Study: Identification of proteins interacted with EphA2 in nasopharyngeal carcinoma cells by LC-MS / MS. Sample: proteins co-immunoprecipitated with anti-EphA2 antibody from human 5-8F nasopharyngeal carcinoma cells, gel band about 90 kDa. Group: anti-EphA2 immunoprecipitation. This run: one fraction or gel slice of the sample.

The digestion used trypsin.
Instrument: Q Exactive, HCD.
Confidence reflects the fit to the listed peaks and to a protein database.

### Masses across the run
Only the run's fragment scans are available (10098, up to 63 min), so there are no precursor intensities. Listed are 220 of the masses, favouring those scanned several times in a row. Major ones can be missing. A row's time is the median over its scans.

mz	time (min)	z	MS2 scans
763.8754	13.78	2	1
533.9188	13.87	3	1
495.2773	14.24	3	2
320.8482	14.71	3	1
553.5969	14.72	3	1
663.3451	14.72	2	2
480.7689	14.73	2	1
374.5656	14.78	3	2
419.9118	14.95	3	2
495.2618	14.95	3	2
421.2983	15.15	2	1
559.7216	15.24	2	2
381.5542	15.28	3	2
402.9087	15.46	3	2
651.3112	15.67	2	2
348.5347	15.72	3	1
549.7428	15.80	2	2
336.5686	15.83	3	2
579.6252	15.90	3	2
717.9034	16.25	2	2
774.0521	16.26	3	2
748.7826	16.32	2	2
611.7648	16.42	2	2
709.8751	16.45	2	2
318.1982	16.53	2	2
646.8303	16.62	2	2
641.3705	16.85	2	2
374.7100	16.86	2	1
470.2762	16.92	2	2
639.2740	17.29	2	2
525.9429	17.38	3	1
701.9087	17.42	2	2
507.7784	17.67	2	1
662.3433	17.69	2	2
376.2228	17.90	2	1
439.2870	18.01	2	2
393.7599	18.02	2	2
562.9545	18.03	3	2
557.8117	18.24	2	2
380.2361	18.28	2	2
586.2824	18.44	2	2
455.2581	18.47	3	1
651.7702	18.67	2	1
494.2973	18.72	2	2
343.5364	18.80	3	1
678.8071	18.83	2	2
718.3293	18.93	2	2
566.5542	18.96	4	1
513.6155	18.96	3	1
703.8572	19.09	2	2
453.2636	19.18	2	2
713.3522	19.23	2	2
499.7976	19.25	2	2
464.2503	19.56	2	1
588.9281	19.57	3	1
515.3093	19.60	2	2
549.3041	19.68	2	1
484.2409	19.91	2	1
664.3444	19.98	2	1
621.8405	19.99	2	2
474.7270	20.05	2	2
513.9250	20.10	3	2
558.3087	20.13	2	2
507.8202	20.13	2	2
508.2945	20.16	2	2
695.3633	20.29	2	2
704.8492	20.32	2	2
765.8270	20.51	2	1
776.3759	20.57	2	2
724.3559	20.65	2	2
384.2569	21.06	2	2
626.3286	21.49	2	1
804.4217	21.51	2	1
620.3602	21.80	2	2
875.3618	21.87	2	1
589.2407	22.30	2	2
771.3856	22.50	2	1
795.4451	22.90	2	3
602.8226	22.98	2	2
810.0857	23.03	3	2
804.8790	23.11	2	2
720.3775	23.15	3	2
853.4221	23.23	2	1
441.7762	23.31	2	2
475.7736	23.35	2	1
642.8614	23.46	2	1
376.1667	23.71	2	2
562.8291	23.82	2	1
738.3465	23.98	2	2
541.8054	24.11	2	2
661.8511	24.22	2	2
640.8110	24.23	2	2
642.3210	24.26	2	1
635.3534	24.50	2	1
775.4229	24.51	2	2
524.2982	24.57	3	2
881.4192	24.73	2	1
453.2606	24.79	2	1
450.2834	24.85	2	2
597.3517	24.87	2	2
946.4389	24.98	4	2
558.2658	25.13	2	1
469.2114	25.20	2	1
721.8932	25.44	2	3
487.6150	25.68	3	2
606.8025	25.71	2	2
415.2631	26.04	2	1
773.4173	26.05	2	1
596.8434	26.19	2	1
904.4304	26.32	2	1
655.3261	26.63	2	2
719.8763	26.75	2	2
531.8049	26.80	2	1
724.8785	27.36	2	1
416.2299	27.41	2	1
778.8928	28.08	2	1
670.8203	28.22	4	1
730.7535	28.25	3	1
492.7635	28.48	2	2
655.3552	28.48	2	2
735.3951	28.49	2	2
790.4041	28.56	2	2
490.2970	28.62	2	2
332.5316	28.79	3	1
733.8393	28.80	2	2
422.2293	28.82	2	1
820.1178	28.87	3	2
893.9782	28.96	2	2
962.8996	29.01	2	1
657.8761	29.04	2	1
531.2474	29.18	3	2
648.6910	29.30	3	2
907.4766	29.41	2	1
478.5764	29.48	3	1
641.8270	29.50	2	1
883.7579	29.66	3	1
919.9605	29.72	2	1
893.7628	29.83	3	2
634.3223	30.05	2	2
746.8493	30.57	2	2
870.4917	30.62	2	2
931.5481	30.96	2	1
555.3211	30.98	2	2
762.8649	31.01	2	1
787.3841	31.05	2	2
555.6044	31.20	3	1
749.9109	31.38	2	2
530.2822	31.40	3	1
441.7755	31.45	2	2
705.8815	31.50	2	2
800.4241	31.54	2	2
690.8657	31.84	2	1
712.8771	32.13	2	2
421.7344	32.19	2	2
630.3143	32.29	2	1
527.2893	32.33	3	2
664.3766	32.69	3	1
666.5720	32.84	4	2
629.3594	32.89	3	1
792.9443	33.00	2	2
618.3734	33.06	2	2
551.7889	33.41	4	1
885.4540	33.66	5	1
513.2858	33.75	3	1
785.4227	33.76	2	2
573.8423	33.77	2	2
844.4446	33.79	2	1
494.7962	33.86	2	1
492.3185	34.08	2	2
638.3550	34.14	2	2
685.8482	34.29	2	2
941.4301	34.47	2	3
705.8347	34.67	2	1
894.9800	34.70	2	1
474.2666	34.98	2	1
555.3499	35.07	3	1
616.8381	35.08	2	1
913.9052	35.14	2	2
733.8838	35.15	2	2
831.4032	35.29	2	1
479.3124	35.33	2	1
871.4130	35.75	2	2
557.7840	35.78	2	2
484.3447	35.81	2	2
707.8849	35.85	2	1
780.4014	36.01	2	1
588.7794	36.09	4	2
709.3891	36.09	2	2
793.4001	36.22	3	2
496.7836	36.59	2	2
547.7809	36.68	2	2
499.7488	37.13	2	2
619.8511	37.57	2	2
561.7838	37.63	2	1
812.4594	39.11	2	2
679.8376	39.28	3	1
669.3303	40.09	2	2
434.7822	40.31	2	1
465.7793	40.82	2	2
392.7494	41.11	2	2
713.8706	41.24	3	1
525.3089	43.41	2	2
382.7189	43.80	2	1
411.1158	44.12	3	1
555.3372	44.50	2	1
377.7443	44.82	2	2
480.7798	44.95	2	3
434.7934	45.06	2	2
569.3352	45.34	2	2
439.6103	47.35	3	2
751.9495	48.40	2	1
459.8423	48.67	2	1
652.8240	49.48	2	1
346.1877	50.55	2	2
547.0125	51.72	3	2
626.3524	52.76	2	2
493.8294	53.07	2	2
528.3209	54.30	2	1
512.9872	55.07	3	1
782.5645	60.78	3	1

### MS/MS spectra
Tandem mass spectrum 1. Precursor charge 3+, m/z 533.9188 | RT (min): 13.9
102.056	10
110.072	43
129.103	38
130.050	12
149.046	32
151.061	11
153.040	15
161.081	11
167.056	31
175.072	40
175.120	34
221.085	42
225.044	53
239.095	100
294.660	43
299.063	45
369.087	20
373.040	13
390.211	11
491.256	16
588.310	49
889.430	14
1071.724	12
Annotated peaks:
175.120: y1 +R
390.211: y3 +SQ
491.256: y4 +T
588.310: y5 +P
294.660: y5++
889.430: y8 +DVS
175.072: a2
110.072: Imm-H
Ranked matches:
1. DSSGQHVDVSPTSQR - good

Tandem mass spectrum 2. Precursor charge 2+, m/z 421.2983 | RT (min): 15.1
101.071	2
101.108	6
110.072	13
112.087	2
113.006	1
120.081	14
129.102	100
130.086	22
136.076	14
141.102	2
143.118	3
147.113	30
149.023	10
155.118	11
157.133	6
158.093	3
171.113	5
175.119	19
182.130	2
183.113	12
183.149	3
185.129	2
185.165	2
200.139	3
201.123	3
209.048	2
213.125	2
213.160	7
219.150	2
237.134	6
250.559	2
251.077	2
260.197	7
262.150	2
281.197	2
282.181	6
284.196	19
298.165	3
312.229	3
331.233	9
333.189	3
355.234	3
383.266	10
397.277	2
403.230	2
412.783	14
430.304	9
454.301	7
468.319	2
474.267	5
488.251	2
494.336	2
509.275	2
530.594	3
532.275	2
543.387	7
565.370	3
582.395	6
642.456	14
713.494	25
Annotated peaks:
147.113: y1 +K
260.197: y2 +L
331.233: y3 +A
430.304: y4 +V
543.387: y5 +L
642.456: y6 +V
713.494: y7 +A
200.139: b2 +KA
582.395: b6
129.102: y1-H2O
130.086: y1-NH3
182.130: b2-H2O
183.113: b2-NH3
281.197: b3-H2O
282.181: b3-NH3
494.336: b5-NH3
565.370: b6-NH3
101.108: a1
412.783: parent-NH3++
284.196: internal-AVL
312.229: internal-VLV
383.266: internal-AVLV
Ranked matches:
1. KAVLVALK - firm

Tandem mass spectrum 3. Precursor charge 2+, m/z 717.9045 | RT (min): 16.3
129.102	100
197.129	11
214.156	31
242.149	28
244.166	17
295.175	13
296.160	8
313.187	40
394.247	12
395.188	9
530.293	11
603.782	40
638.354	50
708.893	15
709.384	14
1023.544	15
Annotated peaks:
244.166: y2 +PK
638.354: y6
1023.544: y10
242.149: b2 +QL
313.187: b3 +A
129.102: y1-H2O
295.175: b3-H2O
296.160: b3-NH3
394.247: b4-H2O
214.156: a2
708.893: parent-H2O++
709.384: parent-NH3++
Ranked matches:
1. QLAVAEGKPPEAPK - good

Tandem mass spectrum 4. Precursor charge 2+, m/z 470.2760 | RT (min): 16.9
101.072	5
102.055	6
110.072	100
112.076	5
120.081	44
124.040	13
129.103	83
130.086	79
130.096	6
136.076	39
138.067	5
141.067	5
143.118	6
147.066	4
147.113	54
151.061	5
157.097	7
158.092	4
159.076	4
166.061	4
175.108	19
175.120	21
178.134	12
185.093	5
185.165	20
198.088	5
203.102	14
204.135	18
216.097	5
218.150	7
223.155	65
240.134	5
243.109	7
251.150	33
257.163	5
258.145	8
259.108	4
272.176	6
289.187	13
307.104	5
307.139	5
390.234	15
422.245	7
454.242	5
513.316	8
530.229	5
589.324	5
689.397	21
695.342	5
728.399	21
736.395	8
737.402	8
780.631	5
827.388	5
Annotated peaks:
147.113: y1 +K
218.150: y2 +A
289.187: y3 +A
390.234: y4 +T
689.397: y6 +WI
251.150: b2 +HI
129.103: y1-H2O
130.086: y1-NH3
223.155: a2
110.072: Imm-H
Ranked matches:
1. HIWITAAK - firm

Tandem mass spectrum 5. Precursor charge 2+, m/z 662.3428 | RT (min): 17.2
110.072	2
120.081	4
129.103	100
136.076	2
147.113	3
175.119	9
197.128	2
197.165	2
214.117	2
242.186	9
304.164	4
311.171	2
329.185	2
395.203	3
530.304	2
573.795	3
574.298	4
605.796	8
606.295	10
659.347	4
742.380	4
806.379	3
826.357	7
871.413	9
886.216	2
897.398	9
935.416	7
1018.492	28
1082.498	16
Annotated peaks:
175.119: y1 +R
530.304: y4 +QNL
659.347: y5 +E
806.379: y6 +M(ox)
935.416: y7 +E
1082.498: y8 +F
605.796: y9++ +K
242.186: b2 +IK
742.380: y6-CH4SO
1018.492: y8-CH4SO
573.795: y9-CH4SO++
120.081: Imm-F
606.295: y9++ isotope
Ranked matches:
1. IKFEM(ox)EQNLR - firm

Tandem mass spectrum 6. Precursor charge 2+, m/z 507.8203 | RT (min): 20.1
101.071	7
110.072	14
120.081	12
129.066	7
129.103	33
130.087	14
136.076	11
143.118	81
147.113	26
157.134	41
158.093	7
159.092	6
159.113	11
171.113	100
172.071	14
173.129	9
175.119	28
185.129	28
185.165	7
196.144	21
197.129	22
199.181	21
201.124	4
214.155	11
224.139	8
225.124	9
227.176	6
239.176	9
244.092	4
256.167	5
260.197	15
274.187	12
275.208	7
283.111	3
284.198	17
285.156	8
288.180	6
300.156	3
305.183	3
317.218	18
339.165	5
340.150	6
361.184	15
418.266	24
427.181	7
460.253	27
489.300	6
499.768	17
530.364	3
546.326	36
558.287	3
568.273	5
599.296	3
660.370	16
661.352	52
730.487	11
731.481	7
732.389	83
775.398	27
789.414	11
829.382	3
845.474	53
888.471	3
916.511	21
Annotated peaks:
147.113: y1 +K
275.208: y2 +K
530.364: y5 +AAL
730.487: y7 +SL
172.071: b2 +NG
285.156: b3 +L
129.103: y1-H2O
130.087: y1-NH3
Ranked matches:
1. NGLSLAALKK - good

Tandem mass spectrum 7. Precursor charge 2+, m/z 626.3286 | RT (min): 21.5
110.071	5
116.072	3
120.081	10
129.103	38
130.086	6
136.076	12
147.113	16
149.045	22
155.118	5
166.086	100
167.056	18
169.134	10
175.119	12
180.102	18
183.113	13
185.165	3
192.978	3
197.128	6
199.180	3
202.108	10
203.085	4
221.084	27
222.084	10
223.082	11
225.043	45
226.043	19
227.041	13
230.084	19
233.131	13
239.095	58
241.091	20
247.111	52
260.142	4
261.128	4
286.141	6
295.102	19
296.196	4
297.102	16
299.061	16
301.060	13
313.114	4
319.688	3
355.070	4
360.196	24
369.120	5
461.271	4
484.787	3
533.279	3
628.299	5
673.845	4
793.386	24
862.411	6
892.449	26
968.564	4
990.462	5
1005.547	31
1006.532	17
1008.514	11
Annotated peaks:
147.113: y1 +K
461.271: y4 +NTV
793.386: y7 +NSM
892.449: y8 +V
1005.547: y9 +L
247.111: b2 +VM(ox)
360.196: b3 +L
129.103: y1-H2O
130.086: y1-NH3
183.113: b2-CH4SO
296.196: b3-CH4SO
Ranked matches:
1. VM(ox)LVNSMNTVK - firm

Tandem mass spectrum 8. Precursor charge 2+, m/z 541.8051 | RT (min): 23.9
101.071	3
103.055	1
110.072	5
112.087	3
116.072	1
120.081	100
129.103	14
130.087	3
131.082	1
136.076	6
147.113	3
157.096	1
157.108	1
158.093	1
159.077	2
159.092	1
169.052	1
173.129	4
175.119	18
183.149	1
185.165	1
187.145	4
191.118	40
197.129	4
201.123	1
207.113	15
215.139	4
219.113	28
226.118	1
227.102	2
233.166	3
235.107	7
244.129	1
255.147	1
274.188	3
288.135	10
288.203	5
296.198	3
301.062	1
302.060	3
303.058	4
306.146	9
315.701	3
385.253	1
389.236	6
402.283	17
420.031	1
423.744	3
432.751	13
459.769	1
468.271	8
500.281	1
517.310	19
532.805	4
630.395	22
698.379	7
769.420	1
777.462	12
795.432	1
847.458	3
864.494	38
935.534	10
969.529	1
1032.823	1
Annotated peaks:
175.119: y1 +R
274.188: y2 +V
402.283: y3 +K
517.310: y4 +D
630.395: y5 +I
315.701: y5++
777.462: y6 +F
389.236: y6++
864.494: y7 +S
432.751: y7++
935.534: y8 +A
468.271: y8++
219.113: b2 +FA
306.146: b3 +S
157.108: y1-H2O
158.093: y1-NH3
385.253: y3-NH3
500.281: y4-NH3
423.744: y7-H2O++
288.135: b3-H2O
191.118: a2
131.082: internal-AS-CO
159.077: internal-AS
207.113: internal-SF-CO
235.107: internal-SF
244.129: internal-DK
112.087: Imm-R-NH3
120.081: Imm-F
Ranked matches:
1. FASFIDKVR - firm

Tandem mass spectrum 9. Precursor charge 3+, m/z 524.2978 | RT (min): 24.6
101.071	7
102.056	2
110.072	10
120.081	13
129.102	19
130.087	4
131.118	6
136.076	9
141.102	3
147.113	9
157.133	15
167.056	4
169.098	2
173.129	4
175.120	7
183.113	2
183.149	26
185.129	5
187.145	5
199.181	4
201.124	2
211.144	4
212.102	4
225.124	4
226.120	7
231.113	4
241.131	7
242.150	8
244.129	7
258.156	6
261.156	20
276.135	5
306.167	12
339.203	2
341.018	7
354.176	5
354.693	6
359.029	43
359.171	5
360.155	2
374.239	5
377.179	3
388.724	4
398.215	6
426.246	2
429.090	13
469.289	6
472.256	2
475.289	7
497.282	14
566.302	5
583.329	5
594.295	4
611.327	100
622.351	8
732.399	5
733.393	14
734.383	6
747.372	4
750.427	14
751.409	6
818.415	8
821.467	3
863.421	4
Annotated peaks:
147.113: y1 +K
261.156: y2 +N
374.239: y3 +L
475.289: y4 +T
622.351: y5 +F
750.427: y6 +Q
258.156: b2 +TR
426.246: b4 +PA
497.282: b5 +A
611.327: b6 +N
306.167: b6++
354.693: b7++ +P
821.467: b8 +I
129.102: y1-H2O
130.087: y1-NH3
244.129: y2-NH3
732.399: y6-H2O
733.393: y6-NH3
241.131: b2-NH3
594.295: b6-NH3
469.289: a5
583.329: a6
141.102: internal-PA-CO
169.098: internal-PA
183.149: internal-PI-CO
211.144: internal-PI
212.102: internal-NP
242.150: internal-IQ
276.135: internal-QF
339.203: internal-PIQ
354.176: internal-PAAN
359.171: internal-QFT-H2O
377.179: internal-QFT
101.071: Imm-Q
120.081: Imm-F
Ranked matches:
1. TRPAANPIQFTLNK - firm

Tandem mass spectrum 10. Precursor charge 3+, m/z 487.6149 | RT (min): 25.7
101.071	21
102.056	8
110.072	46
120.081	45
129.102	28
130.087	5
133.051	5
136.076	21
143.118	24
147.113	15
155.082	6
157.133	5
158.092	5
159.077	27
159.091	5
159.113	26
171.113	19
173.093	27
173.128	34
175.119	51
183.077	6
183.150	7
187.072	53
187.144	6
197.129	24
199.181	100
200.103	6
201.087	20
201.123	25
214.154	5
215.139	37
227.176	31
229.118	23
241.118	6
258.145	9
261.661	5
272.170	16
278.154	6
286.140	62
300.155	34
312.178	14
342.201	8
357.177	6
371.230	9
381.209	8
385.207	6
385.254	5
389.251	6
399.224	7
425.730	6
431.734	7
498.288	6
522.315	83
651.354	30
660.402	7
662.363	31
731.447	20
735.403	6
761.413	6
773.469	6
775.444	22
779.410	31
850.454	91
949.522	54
Annotated peaks:
175.119: y1 +R
312.178: y2 +H
522.315: y4 +PL
261.661: y4++
651.354: y5 +E
779.410: y6 +Q
850.454: y7 +A
425.730: y7++
949.522: y8 +V
227.176: b2 +IL
342.201: b3 +D
158.092: y1-NH3
761.413: y6-H2O
381.209: y6-H2O++
199.181: a2
143.118: internal-AV-CO
159.077: internal-DA-CO
171.113: internal-AV
187.072: internal-DA
200.103: internal-AQ
201.123: internal-LD-CO
229.118: internal-LD
286.140: internal-DAV
300.155: internal-LDA
385.207: internal-DAVV
399.224: internal-LDAV
101.071: Imm-Q
102.056: Imm-E
110.072: Imm-H
Ranked matches:
1. ILDAVVAQEPLHR - firm

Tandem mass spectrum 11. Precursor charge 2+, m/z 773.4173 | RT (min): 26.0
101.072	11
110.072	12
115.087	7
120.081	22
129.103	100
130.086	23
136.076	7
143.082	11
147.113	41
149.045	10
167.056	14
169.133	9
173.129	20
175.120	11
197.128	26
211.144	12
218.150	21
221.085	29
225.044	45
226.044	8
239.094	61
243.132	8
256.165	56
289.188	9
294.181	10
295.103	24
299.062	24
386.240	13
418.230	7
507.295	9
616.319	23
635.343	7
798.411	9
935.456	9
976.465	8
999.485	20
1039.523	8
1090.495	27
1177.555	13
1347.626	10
Annotated peaks:
147.113: y1 +K
294.181: y2 +F
507.295: y4 +VN
635.343: y5 +Q
798.411: y6 +Y
935.456: y7 +H
1177.555: y9 +NQ
143.082: b2 +AA
256.165: b3 +L
1039.523: b9
129.103: y1-H2O
130.086: y1-NH3
115.087: a2
101.072: Imm-Q
110.072: Imm-H
120.081: Imm-F
136.076: Imm-Y
Ranked matches:
1. AALLNQHYQVNFK - firm

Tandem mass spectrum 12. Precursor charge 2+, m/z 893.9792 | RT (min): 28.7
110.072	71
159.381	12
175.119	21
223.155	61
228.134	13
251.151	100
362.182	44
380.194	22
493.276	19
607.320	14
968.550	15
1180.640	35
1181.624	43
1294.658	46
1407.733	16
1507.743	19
Annotated peaks:
175.119: y1 +R
968.550: y8
1180.640: y10 +PD
1294.658: y11 +N
251.151: b2 +HL
380.194: b3 +E
493.276: b4 +I
607.320: b5 +N
362.182: b3-H2O
223.155: a2
228.134: internal-IN
110.072: Imm-H
Ranked matches:
1. HLEINPDHSIIETLR - good

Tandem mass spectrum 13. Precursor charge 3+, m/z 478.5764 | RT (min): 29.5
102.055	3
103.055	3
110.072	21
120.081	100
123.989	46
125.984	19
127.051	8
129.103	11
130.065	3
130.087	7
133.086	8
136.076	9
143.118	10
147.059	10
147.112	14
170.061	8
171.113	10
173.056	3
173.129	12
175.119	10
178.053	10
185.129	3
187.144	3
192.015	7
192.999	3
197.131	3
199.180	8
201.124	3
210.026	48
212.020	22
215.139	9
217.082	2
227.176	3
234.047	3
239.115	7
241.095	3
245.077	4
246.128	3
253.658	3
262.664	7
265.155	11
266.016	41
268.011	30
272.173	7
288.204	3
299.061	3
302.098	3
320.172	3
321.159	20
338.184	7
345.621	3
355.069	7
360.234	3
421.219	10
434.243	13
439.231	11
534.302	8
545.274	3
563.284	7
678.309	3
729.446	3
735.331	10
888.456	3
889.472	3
Annotated peaks:
147.112: y1 +K
321.159: y2 +C(pam)
434.243: y3 +L
563.284: y4 +E
678.309: y5 +D
735.331: y6 +G
201.124: b2 +SL
338.184: b3 +H
439.231: b4 +T
129.103: y1-H2O
130.087: y1-NH3
545.274: y4-H2O
320.172: b3-H2O
421.219: b4-H2O
534.302: b5-H2O
173.129: a2
302.098: internal-GDE
102.055: Imm-E
110.072: Imm-H
120.081: Imm-F
Ranked matches:
1. SLHTLFGDELC(pam)K - good

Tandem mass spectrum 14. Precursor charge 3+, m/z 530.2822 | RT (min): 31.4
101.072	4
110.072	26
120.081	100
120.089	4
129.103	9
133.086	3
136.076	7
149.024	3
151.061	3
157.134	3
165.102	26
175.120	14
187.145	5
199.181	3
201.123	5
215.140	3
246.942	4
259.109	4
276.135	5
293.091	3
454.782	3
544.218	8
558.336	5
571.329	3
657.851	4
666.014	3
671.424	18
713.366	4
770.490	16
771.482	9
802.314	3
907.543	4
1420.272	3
Annotated peaks:
175.120: y1 +R
558.336: y5
671.424: y6 +I
770.490: y7 +V
907.543: y8 +H
276.135: b2 +FQ
259.109: b2-NH3
802.314: b7-NH3
101.072: Imm-Q
110.072: Imm-H
120.081: Imm-F
Ranked matches:
1. FQSGDFHVINGVLR - good

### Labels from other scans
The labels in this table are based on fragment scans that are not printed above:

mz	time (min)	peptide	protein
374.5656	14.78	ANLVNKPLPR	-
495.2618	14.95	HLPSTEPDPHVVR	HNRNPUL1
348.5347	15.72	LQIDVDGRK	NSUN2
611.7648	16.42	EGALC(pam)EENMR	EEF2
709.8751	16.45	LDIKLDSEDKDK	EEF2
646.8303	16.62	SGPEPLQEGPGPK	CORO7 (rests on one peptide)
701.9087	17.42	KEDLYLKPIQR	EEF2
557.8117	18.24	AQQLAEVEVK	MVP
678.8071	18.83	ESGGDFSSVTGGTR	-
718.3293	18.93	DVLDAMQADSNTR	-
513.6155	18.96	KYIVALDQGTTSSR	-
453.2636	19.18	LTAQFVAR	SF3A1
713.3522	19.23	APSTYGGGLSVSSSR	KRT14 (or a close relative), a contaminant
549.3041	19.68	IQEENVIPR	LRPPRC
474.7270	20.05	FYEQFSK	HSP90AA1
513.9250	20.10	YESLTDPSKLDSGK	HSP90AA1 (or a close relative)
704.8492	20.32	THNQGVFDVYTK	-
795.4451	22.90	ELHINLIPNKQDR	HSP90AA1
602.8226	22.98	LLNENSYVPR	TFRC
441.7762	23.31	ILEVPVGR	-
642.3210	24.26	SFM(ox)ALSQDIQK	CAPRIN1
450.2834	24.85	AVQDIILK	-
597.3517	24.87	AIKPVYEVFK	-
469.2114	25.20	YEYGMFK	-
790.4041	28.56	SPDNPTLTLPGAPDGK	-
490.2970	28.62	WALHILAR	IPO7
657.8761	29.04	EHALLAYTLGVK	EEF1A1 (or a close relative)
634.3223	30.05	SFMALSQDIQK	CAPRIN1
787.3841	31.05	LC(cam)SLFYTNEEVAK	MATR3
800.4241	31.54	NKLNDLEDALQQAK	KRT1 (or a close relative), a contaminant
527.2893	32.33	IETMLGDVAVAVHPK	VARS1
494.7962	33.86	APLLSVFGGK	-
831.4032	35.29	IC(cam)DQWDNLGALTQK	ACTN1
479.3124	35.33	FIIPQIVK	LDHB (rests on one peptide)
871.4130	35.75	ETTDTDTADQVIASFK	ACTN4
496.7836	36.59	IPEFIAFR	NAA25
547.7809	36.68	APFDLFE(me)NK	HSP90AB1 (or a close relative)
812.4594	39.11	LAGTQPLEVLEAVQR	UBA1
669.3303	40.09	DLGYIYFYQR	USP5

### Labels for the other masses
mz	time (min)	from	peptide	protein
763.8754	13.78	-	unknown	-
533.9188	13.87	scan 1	DSSGQHVDVSPTSQR	ACO2
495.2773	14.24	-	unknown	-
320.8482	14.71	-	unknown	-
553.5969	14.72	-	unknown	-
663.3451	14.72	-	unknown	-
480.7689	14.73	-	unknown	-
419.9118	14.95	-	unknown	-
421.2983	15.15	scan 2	KAVLVALK	VARS1
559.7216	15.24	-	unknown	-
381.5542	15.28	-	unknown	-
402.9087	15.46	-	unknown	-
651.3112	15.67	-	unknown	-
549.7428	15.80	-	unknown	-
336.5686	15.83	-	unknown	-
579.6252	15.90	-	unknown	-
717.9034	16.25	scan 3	QLAVAEGKPPEAPK	MARS1
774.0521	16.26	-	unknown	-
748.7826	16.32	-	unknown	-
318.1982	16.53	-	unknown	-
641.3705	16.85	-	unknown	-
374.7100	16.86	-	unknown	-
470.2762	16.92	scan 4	HIWITAAK	PRPF6
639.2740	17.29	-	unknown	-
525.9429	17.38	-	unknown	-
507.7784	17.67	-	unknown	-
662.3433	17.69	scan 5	IKFEM(ox)EQNLR	KRT9 (or a close relative), a contaminant
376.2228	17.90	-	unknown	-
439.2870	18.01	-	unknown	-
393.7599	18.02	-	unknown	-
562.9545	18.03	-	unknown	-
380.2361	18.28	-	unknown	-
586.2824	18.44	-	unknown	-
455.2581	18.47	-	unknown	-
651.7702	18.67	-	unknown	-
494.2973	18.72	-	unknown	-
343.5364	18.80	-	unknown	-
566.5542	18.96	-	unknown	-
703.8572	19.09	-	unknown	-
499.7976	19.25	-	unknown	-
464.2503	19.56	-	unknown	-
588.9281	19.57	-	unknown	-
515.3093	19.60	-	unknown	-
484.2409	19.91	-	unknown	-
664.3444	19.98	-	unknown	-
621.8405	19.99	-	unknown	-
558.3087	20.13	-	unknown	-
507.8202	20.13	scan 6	NGLSLAALKK	H1-5
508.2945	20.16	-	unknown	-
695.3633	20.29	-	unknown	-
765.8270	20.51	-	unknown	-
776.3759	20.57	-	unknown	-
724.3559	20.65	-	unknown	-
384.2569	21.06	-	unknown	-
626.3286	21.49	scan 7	VM(ox)LVNSMNTVK	VCL
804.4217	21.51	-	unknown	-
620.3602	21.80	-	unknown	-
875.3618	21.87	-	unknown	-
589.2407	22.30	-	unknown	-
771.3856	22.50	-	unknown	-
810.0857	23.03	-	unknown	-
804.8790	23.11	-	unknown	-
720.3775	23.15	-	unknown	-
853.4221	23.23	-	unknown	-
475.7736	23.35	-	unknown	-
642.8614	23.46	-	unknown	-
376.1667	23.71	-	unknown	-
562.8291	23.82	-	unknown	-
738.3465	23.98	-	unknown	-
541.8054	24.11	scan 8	FASFIDKVR	KRT1 (or a close relative), a contaminant
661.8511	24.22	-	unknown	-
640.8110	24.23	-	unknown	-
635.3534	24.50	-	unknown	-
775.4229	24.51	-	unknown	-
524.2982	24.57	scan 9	TRPAANPIQFTLNK	RRM1
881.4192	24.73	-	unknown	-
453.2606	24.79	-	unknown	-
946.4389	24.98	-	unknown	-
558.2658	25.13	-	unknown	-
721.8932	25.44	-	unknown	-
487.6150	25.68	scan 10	ILDAVVAQEPLHR	EFTUD2
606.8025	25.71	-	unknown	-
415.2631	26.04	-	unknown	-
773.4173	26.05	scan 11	AALLNQHYQVNFK	EPRS1
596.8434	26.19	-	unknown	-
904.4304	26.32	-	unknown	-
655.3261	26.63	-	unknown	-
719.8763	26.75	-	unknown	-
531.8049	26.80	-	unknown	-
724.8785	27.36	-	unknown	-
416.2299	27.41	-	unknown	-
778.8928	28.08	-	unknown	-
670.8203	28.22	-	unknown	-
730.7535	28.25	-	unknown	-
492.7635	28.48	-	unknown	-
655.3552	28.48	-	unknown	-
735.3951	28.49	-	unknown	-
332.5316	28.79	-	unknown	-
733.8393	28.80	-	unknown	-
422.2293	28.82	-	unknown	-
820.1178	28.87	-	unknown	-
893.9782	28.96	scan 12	HLEINPDHSIIETLR	HSP90AA1
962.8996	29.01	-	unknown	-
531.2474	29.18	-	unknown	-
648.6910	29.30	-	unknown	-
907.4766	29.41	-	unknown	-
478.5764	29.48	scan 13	SLHTLFGDELC(pam)K	ALB of Bos taurus, a contaminant
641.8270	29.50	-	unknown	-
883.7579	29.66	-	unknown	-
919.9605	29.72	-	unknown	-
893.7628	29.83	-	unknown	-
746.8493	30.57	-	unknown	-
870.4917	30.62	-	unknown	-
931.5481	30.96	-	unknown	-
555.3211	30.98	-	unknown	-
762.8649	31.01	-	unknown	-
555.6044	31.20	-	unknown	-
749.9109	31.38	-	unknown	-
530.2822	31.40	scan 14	FQSGDFHVINGVLR	CSE1L
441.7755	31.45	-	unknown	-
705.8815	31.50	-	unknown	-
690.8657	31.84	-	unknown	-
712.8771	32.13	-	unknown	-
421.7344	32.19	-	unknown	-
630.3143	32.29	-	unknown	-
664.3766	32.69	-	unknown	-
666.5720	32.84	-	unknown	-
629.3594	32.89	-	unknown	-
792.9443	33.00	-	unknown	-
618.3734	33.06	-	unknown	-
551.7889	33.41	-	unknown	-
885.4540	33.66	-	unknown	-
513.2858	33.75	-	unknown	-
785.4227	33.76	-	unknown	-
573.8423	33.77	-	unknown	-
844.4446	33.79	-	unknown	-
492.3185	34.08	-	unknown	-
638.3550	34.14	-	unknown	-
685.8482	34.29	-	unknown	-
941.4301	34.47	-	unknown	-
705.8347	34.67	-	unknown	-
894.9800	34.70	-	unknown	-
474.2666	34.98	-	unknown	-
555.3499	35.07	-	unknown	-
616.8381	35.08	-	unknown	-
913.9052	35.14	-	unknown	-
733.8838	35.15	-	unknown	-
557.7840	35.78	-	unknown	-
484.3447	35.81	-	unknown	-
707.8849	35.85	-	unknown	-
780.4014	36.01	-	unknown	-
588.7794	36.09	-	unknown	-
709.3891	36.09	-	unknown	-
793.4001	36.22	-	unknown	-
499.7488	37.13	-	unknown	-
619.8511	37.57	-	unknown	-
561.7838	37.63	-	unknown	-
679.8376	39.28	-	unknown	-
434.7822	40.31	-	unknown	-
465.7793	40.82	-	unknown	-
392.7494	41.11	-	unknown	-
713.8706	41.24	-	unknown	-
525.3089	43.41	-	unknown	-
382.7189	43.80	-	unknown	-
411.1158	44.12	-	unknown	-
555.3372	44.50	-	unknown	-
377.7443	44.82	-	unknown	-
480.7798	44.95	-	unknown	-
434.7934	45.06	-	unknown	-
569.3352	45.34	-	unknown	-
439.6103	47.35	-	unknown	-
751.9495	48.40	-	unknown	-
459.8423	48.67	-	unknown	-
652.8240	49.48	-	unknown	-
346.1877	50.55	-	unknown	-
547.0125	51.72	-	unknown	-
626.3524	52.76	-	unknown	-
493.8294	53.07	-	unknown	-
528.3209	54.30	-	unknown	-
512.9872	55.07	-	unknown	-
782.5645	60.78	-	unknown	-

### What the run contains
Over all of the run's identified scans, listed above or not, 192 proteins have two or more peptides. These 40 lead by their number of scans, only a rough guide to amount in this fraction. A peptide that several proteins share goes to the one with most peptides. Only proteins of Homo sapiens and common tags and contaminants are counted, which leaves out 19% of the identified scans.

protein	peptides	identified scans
Heat shock protein HSP 90-alpha (HSP90AA1, P07900)	37	66
Elongation factor 2 (EEF2, P13639)	35	62
E3 ubiquitin-protein ligase CBL (CBL, P22681)	30	57
Albumin (ALB, P02769, Bos taurus), a common contaminant	34	48
Endoplasmin (HSP90B1, P14625)	26	43
Heat shock protein HSP 90-beta (HSP90AB1, P08238)	21	40
Alpha-actinin-4 (ACTN4, O43707)	29	36
Vinculin (VCL, P18206)	28	33
Keratin, type II cytoskeletal 1 (KRT1, P04264), a common contaminant	23	33
Trypsin (P00761, Sus scrofa), a common contaminant	7	30
Filamin-A (FLNA, P21333)	22	27
Poly [ADP-ribose] polymerase 1 (PARP1, P09874)	22	26
Staphylococcal nuclease domain-containing protein 1 (SND1, Q7KZF4)	22	26
Transitional endoplasmic reticulum ATPase (VCP, P55072)	18	26
Neutral alpha-glucosidase AB (GANAB, Q14697)	21	25
Exportin-2 (CSE1L, P55060)	19	25
26S proteasome non-ATPase regulatory subunit 2 (PSMD2, Q13200)	16	24
Keratin, type I cytoskeletal 10 (KRT10, P13645), a common contaminant	20	23
Amino acid transporter heavy chain SLC3A2 (SLC3A2, P08195)	18	23
Ubiquitin-like modifier-activating enzyme 1 (UBA1, P22314)	18	23
C-1-tetrahydrofolate synthase, cytoplasmic (MTHFD1, P11586)	21	22
Eukaryotic translation initiation factor 3 subunit B (EIF3B, P55884)	16	20
Keratin, type I cytoskeletal 9 (KRT9, P35527), a common contaminant	13	20
Albumin (ALB, P02768)	17	19
Heat shock 70 kDa protein 4 (HSPA4, P34932)	17	19
Valine--tRNA ligase (VARS1, P26640)	16	19
Alanine--tRNA ligase, cytoplasmic (AARS1, P49588)	15	17
Glutamine--tRNA ligase (QARS1, P47897)	15	17
Transferrin receptor protein 1 (TFRC, P02786)	14	17
Alpha-actinin-1 (ACTN1, P12814)	15	16
Puromycin-sensitive aminopeptidase (NPEPPS, P55786)	13	16
Ribonucleoside-diphosphate reductase large subunit (RRM1, P23921)	12	16
Leucine-rich PPR motif-containing protein, mitochondrial (LRPPRC, P42704)	14	15
Importin-5 (IPO5, O00410)	11	15
Importin-7 (IPO7, O95373)	11	14
DNA replication licensing factor MCM6 (MCM6, Q14566)	11	14
ATP-citrate synthase (ACLY, P53396)	13	13
26S proteasome non-ATPase regulatory subunit 1 (PSMD1, Q99460)	10	13
Coatomer subunit beta (COPB1, P53618)	12	12
Hexokinase-1 (HK1, P19367)	12	12